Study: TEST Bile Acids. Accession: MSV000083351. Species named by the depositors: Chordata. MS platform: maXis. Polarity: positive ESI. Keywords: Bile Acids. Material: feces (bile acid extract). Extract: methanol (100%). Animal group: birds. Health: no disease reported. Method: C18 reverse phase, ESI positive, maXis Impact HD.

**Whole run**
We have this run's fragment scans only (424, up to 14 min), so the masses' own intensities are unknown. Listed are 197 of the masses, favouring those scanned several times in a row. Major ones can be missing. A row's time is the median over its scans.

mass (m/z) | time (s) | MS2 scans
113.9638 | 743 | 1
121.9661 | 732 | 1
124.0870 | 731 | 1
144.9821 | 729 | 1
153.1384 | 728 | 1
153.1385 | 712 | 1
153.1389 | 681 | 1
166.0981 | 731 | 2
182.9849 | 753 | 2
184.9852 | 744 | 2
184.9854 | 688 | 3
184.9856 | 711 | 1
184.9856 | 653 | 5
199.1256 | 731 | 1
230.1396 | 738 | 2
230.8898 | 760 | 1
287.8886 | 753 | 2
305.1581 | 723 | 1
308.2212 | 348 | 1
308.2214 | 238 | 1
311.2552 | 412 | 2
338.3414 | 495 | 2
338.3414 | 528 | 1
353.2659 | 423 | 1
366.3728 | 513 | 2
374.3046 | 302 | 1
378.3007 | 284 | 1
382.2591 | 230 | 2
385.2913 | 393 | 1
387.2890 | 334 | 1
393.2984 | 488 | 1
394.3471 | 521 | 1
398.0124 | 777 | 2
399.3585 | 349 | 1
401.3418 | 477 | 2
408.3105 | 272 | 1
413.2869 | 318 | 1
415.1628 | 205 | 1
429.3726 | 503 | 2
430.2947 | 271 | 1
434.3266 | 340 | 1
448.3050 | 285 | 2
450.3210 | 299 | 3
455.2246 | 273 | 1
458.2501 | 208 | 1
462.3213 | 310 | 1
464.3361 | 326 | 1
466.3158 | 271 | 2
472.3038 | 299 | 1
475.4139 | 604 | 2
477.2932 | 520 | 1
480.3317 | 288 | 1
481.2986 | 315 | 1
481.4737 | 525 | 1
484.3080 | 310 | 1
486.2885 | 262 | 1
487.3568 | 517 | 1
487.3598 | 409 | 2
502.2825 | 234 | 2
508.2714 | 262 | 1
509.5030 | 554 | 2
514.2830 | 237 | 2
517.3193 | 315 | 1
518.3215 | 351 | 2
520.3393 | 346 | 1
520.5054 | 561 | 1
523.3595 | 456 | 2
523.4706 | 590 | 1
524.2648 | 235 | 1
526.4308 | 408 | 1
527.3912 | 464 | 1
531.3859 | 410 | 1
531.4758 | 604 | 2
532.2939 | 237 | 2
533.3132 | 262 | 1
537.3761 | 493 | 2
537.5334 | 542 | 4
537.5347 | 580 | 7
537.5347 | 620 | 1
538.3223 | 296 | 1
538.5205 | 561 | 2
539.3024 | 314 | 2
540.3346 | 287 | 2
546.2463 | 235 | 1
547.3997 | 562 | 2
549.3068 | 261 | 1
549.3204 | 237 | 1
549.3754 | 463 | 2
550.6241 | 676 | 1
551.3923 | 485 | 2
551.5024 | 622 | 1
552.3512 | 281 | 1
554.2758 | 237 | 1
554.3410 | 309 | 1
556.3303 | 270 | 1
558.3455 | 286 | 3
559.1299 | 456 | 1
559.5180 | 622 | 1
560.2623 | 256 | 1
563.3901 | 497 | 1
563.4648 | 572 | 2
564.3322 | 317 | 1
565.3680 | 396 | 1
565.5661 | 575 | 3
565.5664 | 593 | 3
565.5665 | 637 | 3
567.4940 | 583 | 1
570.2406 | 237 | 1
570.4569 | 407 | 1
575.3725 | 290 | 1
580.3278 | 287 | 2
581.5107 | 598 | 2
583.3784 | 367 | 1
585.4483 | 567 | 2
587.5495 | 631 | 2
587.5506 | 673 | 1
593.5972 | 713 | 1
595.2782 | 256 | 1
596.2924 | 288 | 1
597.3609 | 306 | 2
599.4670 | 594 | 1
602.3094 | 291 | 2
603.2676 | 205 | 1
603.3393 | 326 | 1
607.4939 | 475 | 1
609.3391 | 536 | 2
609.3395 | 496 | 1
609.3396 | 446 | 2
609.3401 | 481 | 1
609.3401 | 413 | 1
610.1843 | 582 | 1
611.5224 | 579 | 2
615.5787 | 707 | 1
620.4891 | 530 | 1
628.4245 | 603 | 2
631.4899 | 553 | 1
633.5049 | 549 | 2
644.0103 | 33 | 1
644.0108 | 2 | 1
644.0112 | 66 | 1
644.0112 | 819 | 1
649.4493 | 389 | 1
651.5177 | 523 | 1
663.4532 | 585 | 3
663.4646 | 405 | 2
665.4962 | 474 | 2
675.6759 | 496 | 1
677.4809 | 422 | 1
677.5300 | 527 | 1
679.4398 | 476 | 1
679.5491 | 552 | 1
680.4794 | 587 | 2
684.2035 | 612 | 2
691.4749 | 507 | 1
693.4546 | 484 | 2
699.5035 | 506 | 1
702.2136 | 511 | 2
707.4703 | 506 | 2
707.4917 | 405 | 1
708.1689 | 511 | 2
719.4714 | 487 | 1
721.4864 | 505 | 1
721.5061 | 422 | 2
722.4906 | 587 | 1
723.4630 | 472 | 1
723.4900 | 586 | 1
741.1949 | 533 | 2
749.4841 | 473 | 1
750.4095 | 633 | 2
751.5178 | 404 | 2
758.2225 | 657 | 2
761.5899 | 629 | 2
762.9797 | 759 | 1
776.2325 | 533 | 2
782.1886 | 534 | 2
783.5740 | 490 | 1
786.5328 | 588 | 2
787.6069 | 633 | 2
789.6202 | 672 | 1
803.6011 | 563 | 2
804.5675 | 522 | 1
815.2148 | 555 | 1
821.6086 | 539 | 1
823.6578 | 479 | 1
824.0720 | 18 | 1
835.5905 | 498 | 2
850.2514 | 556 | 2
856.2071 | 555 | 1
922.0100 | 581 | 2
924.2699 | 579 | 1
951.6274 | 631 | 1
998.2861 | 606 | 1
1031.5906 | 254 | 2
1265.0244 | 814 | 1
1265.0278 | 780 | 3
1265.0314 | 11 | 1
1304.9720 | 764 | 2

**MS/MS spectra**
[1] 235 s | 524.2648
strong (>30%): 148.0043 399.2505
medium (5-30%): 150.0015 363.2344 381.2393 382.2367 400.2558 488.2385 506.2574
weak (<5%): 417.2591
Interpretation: Likely CC(CC(=O)NCCS(=O)(=O)O)C1CCC2C3C(O)CC4CC(O)CCC4(C)C3CC(O)C12C or a close isomer (C25H43NO7S, [M+Na]+).
Assigned peaks: 417.2591 C23H38NaO5+; 399.2505 C23H36NaO4+; 363.2344 C22H35O2S+; 148.0043 C2H7NNaO3S+

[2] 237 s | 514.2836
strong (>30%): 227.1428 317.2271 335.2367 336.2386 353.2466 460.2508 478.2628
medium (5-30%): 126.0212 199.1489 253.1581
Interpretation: Tentatively 7-oxo-taurodeoxycholate, CC(CCC(=O)NCCS(=O)(=O)O)C1CCC2C3C(=O)CC4CC(O)CCC4(C)C3CC(O)C12C (C26H43NO7S, [M+H]+). Likely class: Steroids and steroid derivatives.
Chance of each structure for C26H43NO7S [M+H]+: 7-oxo-taurodeoxycholate, CC(CCC(=O)NCCS(=O)(=O)O)C1CCC2C3C(=O)CC4CC(O)CCC4(C)C3CC(O)C12C: 0.70; something else: 0.30
Assigned peaks: 478.2628 C26H40NO5S+ loss of 2 H2O; 460.2508 C26H38NO4S+ loss of 3 H2O; 353.2466 C24H33O2+; 335.2367 C24H31O+; 317.2271 C24H29+; 253.1581 C18H21O+; 227.1428 C16H19O+; 199.1489 C15H19+; 126.0212 C2H8NO3S+

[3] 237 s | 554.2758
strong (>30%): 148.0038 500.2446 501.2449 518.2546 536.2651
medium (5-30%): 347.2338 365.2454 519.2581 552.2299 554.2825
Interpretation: Tentatively CC(CC(O)C(=O)NCCS(=O)(=O)O)C1CCC2C3C(O)CC4CC(O)CCC4(C)C3CC(O)C12C or a related isomer (C26H45NO8S, [M+Na]+). Likely class: Steroids and steroid derivatives.
Chance of each structure for C26H45NO8S [M+Na]+: CC(CC(O)C(=O)NCCS(=O)(=O)O)C1CCC2C3C(O)CC4CC(O)CCC4(C)C3CC(O)C12C: 0.39; CC(CC(O)C(=O)NCCS(=O)(=O)O)C1CC(O)C2C3C(O)CC4CC(O)CCC4(C)C3CCC12C: 0.05; something else: 0.56
Assigned peaks: 536.2651 C26H43NNaO7S+ loss of H2O; 148.0038 C2H7NNaO3S+

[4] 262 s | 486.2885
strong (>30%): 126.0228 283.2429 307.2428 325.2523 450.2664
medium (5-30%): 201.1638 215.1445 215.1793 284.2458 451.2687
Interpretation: [M+H]+ of C25H43NO6S; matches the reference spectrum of CC(CC(=O)NCCS(=O)(=O)O)C1CCC2C3C(O)CC4CC(O)CCC4(C)C3CCC12C.
Assigned peaks: 450.2664 C25H40NO4S+ loss of 2 H2O; 325.2523 C23H33O+; 307.2428 C23H31+; 283.2429 C21H31+; 215.1793 C16H23+; 201.1638 C15H21+; 126.0228 C2H8NO3S+

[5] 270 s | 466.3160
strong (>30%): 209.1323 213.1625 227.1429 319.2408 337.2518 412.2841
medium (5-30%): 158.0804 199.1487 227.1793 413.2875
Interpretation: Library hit: glycocholic acid; C26H43NO6; [M+H]+; C1(C(C)CCC(=O)NCC(=O)O)CCC2C3C(O)CC4CC(O)CCC4(C)C3CC(O)C12C. (Lipids and lipid-like molecules > Steroids and steroid derivatives).
Assigned peaks: 412.2841 C26H38NO3+ loss of 3 H2O; 337.2518 C24H33O+; 319.2408 C24H31+; 227.1793 C17H23+; 227.1429 C16H19O+; 209.1323 C16H17+; 199.1487 C15H19+; 158.0804 C7H12NO3+ (*C(C)CCC(=O)NCC(=O)O)

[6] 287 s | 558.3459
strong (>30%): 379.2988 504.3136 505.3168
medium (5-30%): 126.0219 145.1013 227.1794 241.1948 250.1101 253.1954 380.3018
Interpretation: Tentatively CC(CCCC(C)C1CCC2C3C(O)CC4CC(O)CCC4(C)C3CC(O)C12C)C(=O)NCCS(=O)(=O)O or a related isomer (C29H51NO7S, [M+H]+).
Chance of each structure for C29H51NO7S [M+H]+: CC(CCCC(C)C1CCC2C3C(O)CC4CC(O)CCC4(C)C3CC(O)C12C)C(=O)NCCS(=O)(=O)O: 0.27; CC(CCCC(C)C1C(O)CC2C3C(O)CC4CC(O)CCC4(C)C3CCC21C)C(=O)NCCS(=O)(=O)O (in silico): 0.06; CC(CCCC(C)C1CCC2C3C(O)CC4CC(O)CC(O)C4(C)C3CCC12C)C(=O)NCCS(=O)(=O)O: 0.05; something else: 0.62
Assigned peaks: 504.3136 C29H46NO4S+ loss of 3 H2O; 379.2988 C27H39O+; 253.1954 C19H25+; 250.1101 C10H20NO4S+; 241.1948 C18H25+; 227.1794 C17H23+; 145.1013 C11H13+; 126.0219 C2H8NO3S+

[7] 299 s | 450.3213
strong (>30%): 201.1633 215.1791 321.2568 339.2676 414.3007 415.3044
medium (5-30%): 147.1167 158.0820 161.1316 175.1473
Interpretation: Likely Glycoursodeoxycholic acid, CC(CCC(=O)NCC(=O)O)C1CCC2C3C(O)CC4CC(O)CCC4(C)C3CCC12C (C26H43NO5, [M+H]+). Likely class: Steroids and steroid derivatives.
Chance of each structure for C26H43NO5 [M+H]+: Glycoursodeoxycholic acid, CC(CCC(=O)NCC(=O)O)C1CCC2C3C(O)CC4CC(O)CCC4(C)C3CCC12C: 0.84; glycodeoxycholic acid, CC(CCC(=O)NCC(=O)O)C1CCC2C3CCC4CC(O)CCC4(C)C3CC(O)C12C: 0.03; something else: 0.13
Assigned peaks: 414.3007 C26H40NO3+ loss of 2 H2O; 339.2676 C24H35O+; 321.2568 C24H33+; 215.1791 C16H23+; 201.1633 C15H21+; 175.1473 C13H19+; 161.1316 C12H17+; 158.0820 C7H12NO3+ (*C(C)CCC(=O)NCC(=O)O); 147.1167 C11H15+

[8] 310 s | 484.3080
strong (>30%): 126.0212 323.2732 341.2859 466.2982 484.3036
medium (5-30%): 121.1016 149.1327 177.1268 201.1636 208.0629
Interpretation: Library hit: Taurolithocholic acid; C26H45NO5S; [M+H]+; CC(CCC(=O)NCCS(=O)(=O)O)C1CCC2C3CCC4CC(O)CCC4(C)C3CCC12C. (Steroids and steroid derivatives).
Assigned peaks: 484.3036 C26H46NO5S+ (precursor); 466.2982 C26H44NO4S+ loss of H2O; 341.2859 C21H41OS+; 323.2732 C24H35+; 208.0629 C7H14NO4S+ (*C(C)CCC(=O)NCCS(=O)(=O)O); 201.1636 C15H21+; 177.1268 C12H17O+; 149.1327 C11H17+; 126.0212 C2H8NO3S+; 121.1016 C9H13+

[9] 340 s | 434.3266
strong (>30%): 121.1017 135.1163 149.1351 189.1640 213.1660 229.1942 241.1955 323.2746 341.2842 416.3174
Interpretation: Tentative: Glycolithocholic acid (C26H43NO4, [M+H]+), CC(CCC(=O)NCC(=O)O)C1CCC2C3CCC4CC(O)CCC4(C)C3CCC12C, or a close isomer. Belongs to Steroids and steroid derivatives.
Assigned peaks: 416.3174 C26H42NO3+ loss of H2O; 341.2842 C24H37O+ loss of C2H7NO3; 323.2746 C24H35+; 241.1955 C18H25+; 189.1640 C14H21+; 135.1163 C10H15+; 121.1017 C9H13+

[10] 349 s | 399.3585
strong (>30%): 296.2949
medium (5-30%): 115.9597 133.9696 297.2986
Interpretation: Likely pendecamaine, CCCCCCCCCCCCCCCC(=O)NCCC[N+](C)(C)CC(=O)[O-] or a close isomer (C23H46N2O3, [M+H]+).
Assigned peaks: 296.2949 C19H38NO+

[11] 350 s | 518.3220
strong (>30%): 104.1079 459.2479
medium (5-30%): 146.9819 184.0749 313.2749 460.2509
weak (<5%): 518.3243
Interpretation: Lipid LPC 16:0 (C24H50NO7P, [M+Na]+); chains and positions are not fixed.
Assigned peaks: 518.3243 C24H50NNaO7P+ (precursor); 459.2479 C21H41NaO7P+ loss of C3H9N; 313.2749 C19H37O3+; 184.0749 C12H10NO+; 146.9819 C2H5NaO4P+; 104.1079 C5H14NO+

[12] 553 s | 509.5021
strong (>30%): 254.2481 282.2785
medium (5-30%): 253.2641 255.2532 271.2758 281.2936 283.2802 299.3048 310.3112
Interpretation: Tentatively N-[2-(tetradecanoylamino)ethyl]hexadecanamide, CCCCCCCCCCCCCCCC(=O)NCCNC(=O)CCCCCCCCCCCCC or a related isomer (C32H64N2O2, [M+H]+). Likely class: Fatty Acyls.
Assigned peaks: 310.3112 C20H40NO+; 299.3048 C18H39N2O+; 282.2785 C18H36NO+; 254.2481 C16H32NO+; 253.2641 C16H33N2+

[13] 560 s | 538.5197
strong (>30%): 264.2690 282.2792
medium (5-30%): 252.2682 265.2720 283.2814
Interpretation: Fragments are those of a ceramide. Mass fits Cer 18:1;O2/16:0, C34H67NO3, as [M+H]+.
Assigned peaks: 282.2792 C18H36NO+; 264.2690 C18H34N+; 252.2682 C17H34N+

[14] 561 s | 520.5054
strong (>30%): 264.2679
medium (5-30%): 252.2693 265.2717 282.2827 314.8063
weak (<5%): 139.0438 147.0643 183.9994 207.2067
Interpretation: Likely the lipid Cer 34:1;O2 (C34H67NO3, [M+H-H2O]+).
Assigned peaks: 264.2679 C18H34N+; 252.2693 C17H34N+

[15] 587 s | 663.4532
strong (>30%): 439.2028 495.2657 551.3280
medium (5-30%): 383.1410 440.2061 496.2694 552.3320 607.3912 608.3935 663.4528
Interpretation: Tris(2,4-di-tert-butylphenyl)phosphate, C42H63O4P, [M+H]+, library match (level 2). SMILES CC(C)(C)c1ccc(OP(=O)(Oc2ccc(C(C)(C)C)cc2C(C)(C)C)Oc2ccc(C(C)(C)C)cc2C(C)(C)C)c(C(C)(C)C)c1. Compound class: Organic phosphoric acids and derivatives.
Assigned peaks: 663.4528 C42H64O4P+ (precursor); 607.3912 C38H56O4P+ loss of C4H8; 551.3280 C34H48O4P+; 495.2657 C30H40O4P+; 439.2028 C26H32O4P+; 383.1410 C22H24O4P+

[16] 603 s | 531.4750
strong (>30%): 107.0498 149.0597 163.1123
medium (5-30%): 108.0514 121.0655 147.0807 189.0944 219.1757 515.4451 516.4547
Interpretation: Likely Irganox 1076, CCCCCCCCCCCCCCCCCCOC(=O)CCc1cc(C(C)(C)C)c(O)c(C(C)(C)C)c1 or a close isomer (C35H62O3, [M+H]+). Likely class: Fatty Acyls.
Assigned peaks: 515.4451 C34H59O3+ loss of CH4; 163.1123 C11H15O+; 149.0597 C9H9O2+; 147.0807 C10H11O+; 121.0655 C8H9O+; 107.0498 C7H7O+

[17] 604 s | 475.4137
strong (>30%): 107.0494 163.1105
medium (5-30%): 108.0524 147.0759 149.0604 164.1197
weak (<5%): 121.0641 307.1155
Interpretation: Tentatively octadecyl 3-(3-tert-butyl-4-hydroxyphenyl)propanoate, CCCCCCCCCCCCCCCCCCOC(=O)CCc1ccc(O)c(C(C)(C)C)c1 or a related isomer (C31H54O3, [M+H]+). Likely class: Fatty Acyls.
Assigned peaks: 149.0604 C9H9O2+; 121.0641 C8H9O+; 107.0494 C7H7O+

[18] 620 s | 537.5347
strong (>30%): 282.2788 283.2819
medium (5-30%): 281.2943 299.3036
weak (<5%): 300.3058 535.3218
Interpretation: Tentatively N-[2-(hexadecanoylamino)ethyl]hexadecanamide, CCCCCCCCCCCCCCCC(=O)NCCNC(=O)CCCCCCCCCCCCCCC or a related isomer (C34H68N2O2, [M+H]+). Likely class: Fatty Acyls. This scan alone may not settle the call.
Assigned peaks: 282.2788 C18H36NO+; 281.2943 C18H37N2+

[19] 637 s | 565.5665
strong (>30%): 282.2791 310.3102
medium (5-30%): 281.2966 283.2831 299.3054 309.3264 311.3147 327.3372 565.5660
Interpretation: Likely N-[2-(hexadecanoylamino)ethyl]octadecanamide, CCCCCCCCCCCCCCCCCC(=O)NCCNC(=O)CCCCCCCCCCCCCCC or a close isomer (C36H72N2O2, [M+H]+).
Assigned peaks: 565.5660 C36H73N2O2+ (precursor); 327.3372 C20H43N2O+; 310.3102 C20H40NO+; 309.3264 C20H41N2+; 299.3054 C18H39N2O+; 282.2791 C18H36NO+

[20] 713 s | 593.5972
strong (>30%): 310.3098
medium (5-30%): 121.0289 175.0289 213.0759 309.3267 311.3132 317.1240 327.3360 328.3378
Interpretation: Likely CCCCCCCCCCCCCCCCCC(=O)NCCNC(=O)CCCCCCCCCCCCCCCCC or a close isomer (C38H76N2O2, [M+H]+). Likely class: Fatty Acyls.
Assigned peaks: 327.3360 C20H43N2O+; 310.3098 C20H40NO+; 309.3267 C20H41N2+

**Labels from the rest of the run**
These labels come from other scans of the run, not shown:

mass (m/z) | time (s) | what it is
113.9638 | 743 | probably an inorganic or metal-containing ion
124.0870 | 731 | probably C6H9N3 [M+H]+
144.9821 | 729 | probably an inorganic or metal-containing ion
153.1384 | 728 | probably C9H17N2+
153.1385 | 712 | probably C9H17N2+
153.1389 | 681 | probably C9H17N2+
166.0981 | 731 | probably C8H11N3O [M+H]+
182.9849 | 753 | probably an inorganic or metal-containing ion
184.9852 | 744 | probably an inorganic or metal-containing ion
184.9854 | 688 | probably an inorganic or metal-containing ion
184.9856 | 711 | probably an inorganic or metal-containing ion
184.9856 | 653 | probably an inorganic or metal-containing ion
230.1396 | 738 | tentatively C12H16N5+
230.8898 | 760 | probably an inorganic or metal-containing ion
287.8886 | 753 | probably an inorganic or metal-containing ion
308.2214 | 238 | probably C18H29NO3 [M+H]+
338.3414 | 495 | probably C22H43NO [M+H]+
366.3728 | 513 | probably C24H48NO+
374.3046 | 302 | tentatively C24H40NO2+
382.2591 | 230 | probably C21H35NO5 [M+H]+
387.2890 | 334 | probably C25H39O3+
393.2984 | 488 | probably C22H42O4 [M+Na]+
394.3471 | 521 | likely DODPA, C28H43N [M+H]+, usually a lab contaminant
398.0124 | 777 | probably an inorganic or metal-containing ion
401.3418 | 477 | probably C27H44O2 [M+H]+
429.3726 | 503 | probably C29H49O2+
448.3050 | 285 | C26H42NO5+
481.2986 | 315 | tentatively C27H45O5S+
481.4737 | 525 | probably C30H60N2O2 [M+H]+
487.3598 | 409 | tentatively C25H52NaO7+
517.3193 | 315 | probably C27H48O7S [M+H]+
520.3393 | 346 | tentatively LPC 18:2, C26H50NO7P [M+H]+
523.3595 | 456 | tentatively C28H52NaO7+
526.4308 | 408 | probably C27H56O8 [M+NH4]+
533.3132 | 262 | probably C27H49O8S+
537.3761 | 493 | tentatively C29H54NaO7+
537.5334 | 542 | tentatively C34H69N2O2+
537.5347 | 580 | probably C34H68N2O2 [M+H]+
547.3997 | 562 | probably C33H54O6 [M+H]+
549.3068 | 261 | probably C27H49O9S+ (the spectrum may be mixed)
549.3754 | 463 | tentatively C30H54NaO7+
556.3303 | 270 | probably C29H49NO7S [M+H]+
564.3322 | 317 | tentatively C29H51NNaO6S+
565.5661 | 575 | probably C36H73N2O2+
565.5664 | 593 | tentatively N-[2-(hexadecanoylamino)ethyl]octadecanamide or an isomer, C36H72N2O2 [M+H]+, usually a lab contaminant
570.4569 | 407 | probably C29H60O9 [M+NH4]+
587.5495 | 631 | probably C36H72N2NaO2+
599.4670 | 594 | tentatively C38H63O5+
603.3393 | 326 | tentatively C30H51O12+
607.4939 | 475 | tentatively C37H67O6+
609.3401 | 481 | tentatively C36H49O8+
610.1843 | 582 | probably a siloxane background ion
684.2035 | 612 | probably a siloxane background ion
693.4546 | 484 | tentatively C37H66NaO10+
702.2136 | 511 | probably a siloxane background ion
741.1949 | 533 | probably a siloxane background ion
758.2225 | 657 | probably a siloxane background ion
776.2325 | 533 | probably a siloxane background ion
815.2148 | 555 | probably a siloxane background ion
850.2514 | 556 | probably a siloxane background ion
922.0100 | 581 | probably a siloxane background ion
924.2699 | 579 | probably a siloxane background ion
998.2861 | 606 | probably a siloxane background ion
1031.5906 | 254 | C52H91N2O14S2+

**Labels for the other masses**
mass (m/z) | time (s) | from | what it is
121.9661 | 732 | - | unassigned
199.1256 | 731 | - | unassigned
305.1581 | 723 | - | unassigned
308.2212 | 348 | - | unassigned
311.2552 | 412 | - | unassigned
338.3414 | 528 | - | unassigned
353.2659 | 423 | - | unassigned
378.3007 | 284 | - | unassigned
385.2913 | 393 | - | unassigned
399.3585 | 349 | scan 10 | likely pendecamaine or an isomer, C23H46N2O3 [M+H]+, usually a lab contaminant
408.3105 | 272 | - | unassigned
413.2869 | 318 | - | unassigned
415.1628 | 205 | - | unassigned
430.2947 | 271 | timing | probably [M+H-2H2O]+ of the molecule that gives 466.3158 (putatively glycocholic acid)
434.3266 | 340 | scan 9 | tentatively Glycolithocholic acid or an isomer, C26H43NO4 [M+H]+
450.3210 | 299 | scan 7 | likely Glycoursodeoxycholic acid, C26H43NO5 [M+H]+
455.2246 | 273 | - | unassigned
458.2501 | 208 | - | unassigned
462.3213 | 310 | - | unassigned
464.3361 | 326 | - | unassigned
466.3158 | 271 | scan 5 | putatively glycocholic acid, C26H43NO6 [M+H]+
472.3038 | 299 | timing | probably [M+Na]+ of the molecule that gives 450.3210 (likely Glycoursodeoxycholic acid)
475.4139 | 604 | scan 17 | tentatively octadecyl 3-(3-tert-butyl-4-hydroxyphenyl)propanoate or an isomer, C31H54O3 [M+H]+, usually a lab contaminant
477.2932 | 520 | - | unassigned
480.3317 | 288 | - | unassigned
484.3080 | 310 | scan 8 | putatively Taurolithocholic acid, C26H45NO5S [M+H]+
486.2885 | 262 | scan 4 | putatively CC(CC(=O)NCCS(=O)(=O)O)C1CCC2C3C(O)CC4CC(O)CCC4(C)C3CCC12C, C25H43NO6S [M+H]+
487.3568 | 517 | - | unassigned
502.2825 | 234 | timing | probably [M+H]+ of the molecule that gives 524.2648 (C25H43NO7S)
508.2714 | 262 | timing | probably [M+Na]+ of the molecule that gives 486.2885 (C25H43NO6S)
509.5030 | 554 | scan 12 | tentatively N-[2-(tetradecanoylamino)ethyl]hexadecanamide or an isomer, C32H64N2O2 [M+H]+, usually a lab contaminant
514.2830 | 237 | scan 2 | tentatively 7-oxo-taurodeoxycholate, C26H43NO7S [M+H]+
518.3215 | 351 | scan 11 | LPC 16:0, C24H50NO7P [M+Na]+
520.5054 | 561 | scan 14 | likely Cer 34:1;O2, C34H67NO3 [M+H-H2O]+
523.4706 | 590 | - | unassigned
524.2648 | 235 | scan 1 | likely CC(CC(=O)NCCS(=O)(=O)O)C1CCC2C3C(O)CC4CC(O)CCC4(C)C3CC(O)C12C or an isomer, C25H43NO7S [M+Na]+
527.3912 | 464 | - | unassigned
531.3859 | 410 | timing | probably [M+Na]+ of the molecule that gives 526.4308 (C27H56O8)
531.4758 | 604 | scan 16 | likely Irganox 1076 or an isomer, C35H62O3 [M+H]+, usually a lab contaminant
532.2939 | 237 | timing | probably [M+H]+ of the molecule that gives 554.2758 (C26H45NO8S)
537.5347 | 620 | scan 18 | tentatively N-[2-(hexadecanoylamino)ethyl]hexadecanamide or an isomer, C34H68N2O2 [M+H]+, usually a lab contaminant
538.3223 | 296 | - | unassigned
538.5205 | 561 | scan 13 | Cer 18:1;O2/16:0, C34H67NO3 [M+H]+
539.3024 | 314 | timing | probably [M+Na]+ of the molecule that gives 517.3193 (C27H48O7S)
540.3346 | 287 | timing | probably [M+H-H2O]+ of the molecule that gives 558.3455 (C29H51NO7S)
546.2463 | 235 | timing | probably [M+2Na-H]+ of the molecule that gives 524.2648 (C25H43NO7S)
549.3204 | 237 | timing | probably [M+NH4]+ of the molecule that gives 554.2758 (C26H45NO8S)
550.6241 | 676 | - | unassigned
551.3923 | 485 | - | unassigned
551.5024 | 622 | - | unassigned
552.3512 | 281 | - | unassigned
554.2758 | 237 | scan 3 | tentatively CC(CC(O)C(=O)NCCS(=O)(=O)O)C1CCC2C3C(O)CC4CC(O)CCC4(C)C3CC(O)C12C or an isomer, C26H45NO8S [M+Na]+
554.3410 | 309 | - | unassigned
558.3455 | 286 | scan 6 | tentatively CC(CCCC(C)C1CCC2C3C(O)CC4CC(O)CCC4(C)C3CC(O)C12C)C(=O)NCCS(=O)(=O)O or an isomer, C29H51NO7S [M+H]+
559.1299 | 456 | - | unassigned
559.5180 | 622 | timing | probably [M+Na]+ of the molecule that gives 537.5347 (tentatively N-[2-(hexadecanoylamino)ethyl]hexadecanamide or an isomer), usually a lab contaminant
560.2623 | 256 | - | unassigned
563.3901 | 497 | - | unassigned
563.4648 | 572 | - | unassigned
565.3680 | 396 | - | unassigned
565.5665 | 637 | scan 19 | likely N-[2-(hexadecanoylamino)ethyl]octadecanamide or an isomer, C36H72N2O2 [M+H]+, usually a lab contaminant
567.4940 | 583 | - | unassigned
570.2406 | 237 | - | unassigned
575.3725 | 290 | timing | probably [M+NH4]+ of the molecule that gives 558.3455 (C29H51NO7S)
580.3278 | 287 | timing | probably [M+Na]+ of the molecule that gives 558.3455 (C29H51NO7S)
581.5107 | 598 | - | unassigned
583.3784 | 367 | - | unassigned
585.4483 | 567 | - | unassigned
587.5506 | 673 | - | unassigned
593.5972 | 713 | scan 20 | likely CCCCCCCCCCCCCCCCCC(=O)NCCNC(=O)CCCCCCCCCCCCCCCCC or an isomer, C38H76N2O2 [M+H]+, usually a lab contaminant
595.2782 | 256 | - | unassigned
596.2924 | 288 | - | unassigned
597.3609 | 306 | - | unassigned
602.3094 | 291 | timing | probably [M+2Na-H]+ of the molecule that gives 558.3455 (C29H51NO7S)
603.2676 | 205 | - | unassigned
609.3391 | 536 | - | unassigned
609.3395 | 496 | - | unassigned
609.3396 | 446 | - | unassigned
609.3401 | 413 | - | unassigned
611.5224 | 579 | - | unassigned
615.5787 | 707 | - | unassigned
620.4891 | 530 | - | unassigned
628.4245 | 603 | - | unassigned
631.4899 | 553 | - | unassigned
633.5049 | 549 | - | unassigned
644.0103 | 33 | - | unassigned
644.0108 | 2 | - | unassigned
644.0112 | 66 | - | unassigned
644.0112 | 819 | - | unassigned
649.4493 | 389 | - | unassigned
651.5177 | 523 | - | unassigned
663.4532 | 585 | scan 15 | putatively Tris(2,4-di-tert-butylphenyl)phosphate, C42H63O4P [M+H]+, usually a lab contaminant
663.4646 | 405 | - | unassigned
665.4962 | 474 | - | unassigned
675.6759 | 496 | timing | probably [2M+H]+ of the molecule that gives 338.3414 (C22H43NO)
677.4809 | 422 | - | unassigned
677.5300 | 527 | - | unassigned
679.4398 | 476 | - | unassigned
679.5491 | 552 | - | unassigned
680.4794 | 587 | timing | probably [M+NH4]+ of the molecule that gives 663.4532 (putatively Tris(2,4-di-tert-butylphenyl)phosphate), usually a lab contaminant
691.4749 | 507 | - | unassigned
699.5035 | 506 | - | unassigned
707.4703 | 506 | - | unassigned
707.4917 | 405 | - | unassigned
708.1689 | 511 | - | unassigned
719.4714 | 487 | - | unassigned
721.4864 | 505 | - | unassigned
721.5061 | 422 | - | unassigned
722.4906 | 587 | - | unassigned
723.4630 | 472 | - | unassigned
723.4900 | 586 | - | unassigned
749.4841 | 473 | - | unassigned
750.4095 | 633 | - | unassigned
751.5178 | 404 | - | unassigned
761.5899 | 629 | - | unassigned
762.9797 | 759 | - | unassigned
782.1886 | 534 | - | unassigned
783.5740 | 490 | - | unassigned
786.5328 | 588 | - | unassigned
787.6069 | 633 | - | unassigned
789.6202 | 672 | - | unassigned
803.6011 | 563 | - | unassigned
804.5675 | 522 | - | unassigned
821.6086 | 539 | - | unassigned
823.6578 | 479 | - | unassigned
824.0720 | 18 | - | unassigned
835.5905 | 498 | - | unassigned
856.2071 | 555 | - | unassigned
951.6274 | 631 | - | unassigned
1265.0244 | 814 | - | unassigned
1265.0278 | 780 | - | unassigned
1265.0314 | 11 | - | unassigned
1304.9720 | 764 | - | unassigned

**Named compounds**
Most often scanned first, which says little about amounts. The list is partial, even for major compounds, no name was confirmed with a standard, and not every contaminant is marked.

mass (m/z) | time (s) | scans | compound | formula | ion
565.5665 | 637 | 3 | likely N-[2-(hexadecanoylamino)ethyl]octadecanamide or an isomer, usually a lab contaminant | C36H72N2O2 | [M+H]+
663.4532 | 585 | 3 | putatively Tris(2,4-di-tert-butylphenyl)phosphate, usually a lab contaminant | C42H63O4P | [M+H]+
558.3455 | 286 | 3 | tentatively CC(CCCC(C)C1CCC2C3C(O)CC4CC(O)CCC4(C)C3CC(O)C12C)C(=O)NCCS(=O)(=O)O or an isomer | C29H51NO7S | [M+H]+
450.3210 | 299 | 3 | likely Glycoursodeoxycholic acid | C26H43NO5 | [M+H]+
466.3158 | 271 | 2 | putatively glycocholic acid | C26H43NO6 | [M+H]+
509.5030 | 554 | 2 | tentatively N-[2-(tetradecanoylamino)ethyl]hexadecanamide or an isomer, usually a lab contaminant | C32H64N2O2 | [M+H]+
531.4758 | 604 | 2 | likely Irganox 1076 or an isomer, usually a lab contaminant | C35H62O3 | [M+H]+
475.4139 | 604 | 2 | tentatively octadecyl 3-(3-tert-butyl-4-hydroxyphenyl)propanoate or an isomer, usually a lab contaminant | C31H54O3 | [M+H]+
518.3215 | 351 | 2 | LPC 16:0 | C24H50NO7P | [M+Na]+
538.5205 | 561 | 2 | Cer 18:1;O2/16:0 | C34H67NO3 | [M+H]+
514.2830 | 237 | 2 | tentatively 7-oxo-taurodeoxycholate | C26H43NO7S | [M+H]+
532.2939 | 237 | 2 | tentatively CC(CC(O)C(=O)NCCS(=O)(=O)O)C1CCC2C3C(O)CC4CC(O)CCC4(C)C3CC(O)C12C or an isomer | C26H45NO8S | probably [M+H]+
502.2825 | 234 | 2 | likely CC(CC(=O)NCCS(=O)(=O)O)C1CCC2C3C(O)CC4CC(O)CCC4(C)C3CC(O)C12C or an isomer | C25H43NO7S | probably [M+H]+
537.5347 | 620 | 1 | tentatively N-[2-(hexadecanoylamino)ethyl]hexadecanamide or an isomer, usually a lab contaminant | C34H68N2O2 | [M+H]+
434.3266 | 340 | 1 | tentatively Glycolithocholic acid or an isomer | C26H43NO4 | [M+H]+
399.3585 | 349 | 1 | likely pendecamaine or an isomer, usually a lab contaminant | C23H46N2O3 | [M+H]+
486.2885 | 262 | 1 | putatively CC(CC(=O)NCCS(=O)(=O)O)C1CCC2C3C(O)CC4CC(O)CCC4(C)C3CCC12C | C25H43NO6S | [M+H]+
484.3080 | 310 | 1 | putatively Taurolithocholic acid | C26H45NO5S | [M+H]+
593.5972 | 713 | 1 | likely CCCCCCCCCCCCCCCCCC(=O)NCCNC(=O)CCCCCCCCCCCCCCCCC or an isomer, usually a lab contaminant | C38H76N2O2 | [M+H]+
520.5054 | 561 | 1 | likely Cer 34:1;O2 | C34H67NO3 | [M+H-H2O]+
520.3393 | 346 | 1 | tentatively LPC 18:2 | C26H50NO7P | [M+H]+
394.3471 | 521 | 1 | likely DODPA, usually a lab contaminant | C28H43N | [M+H]+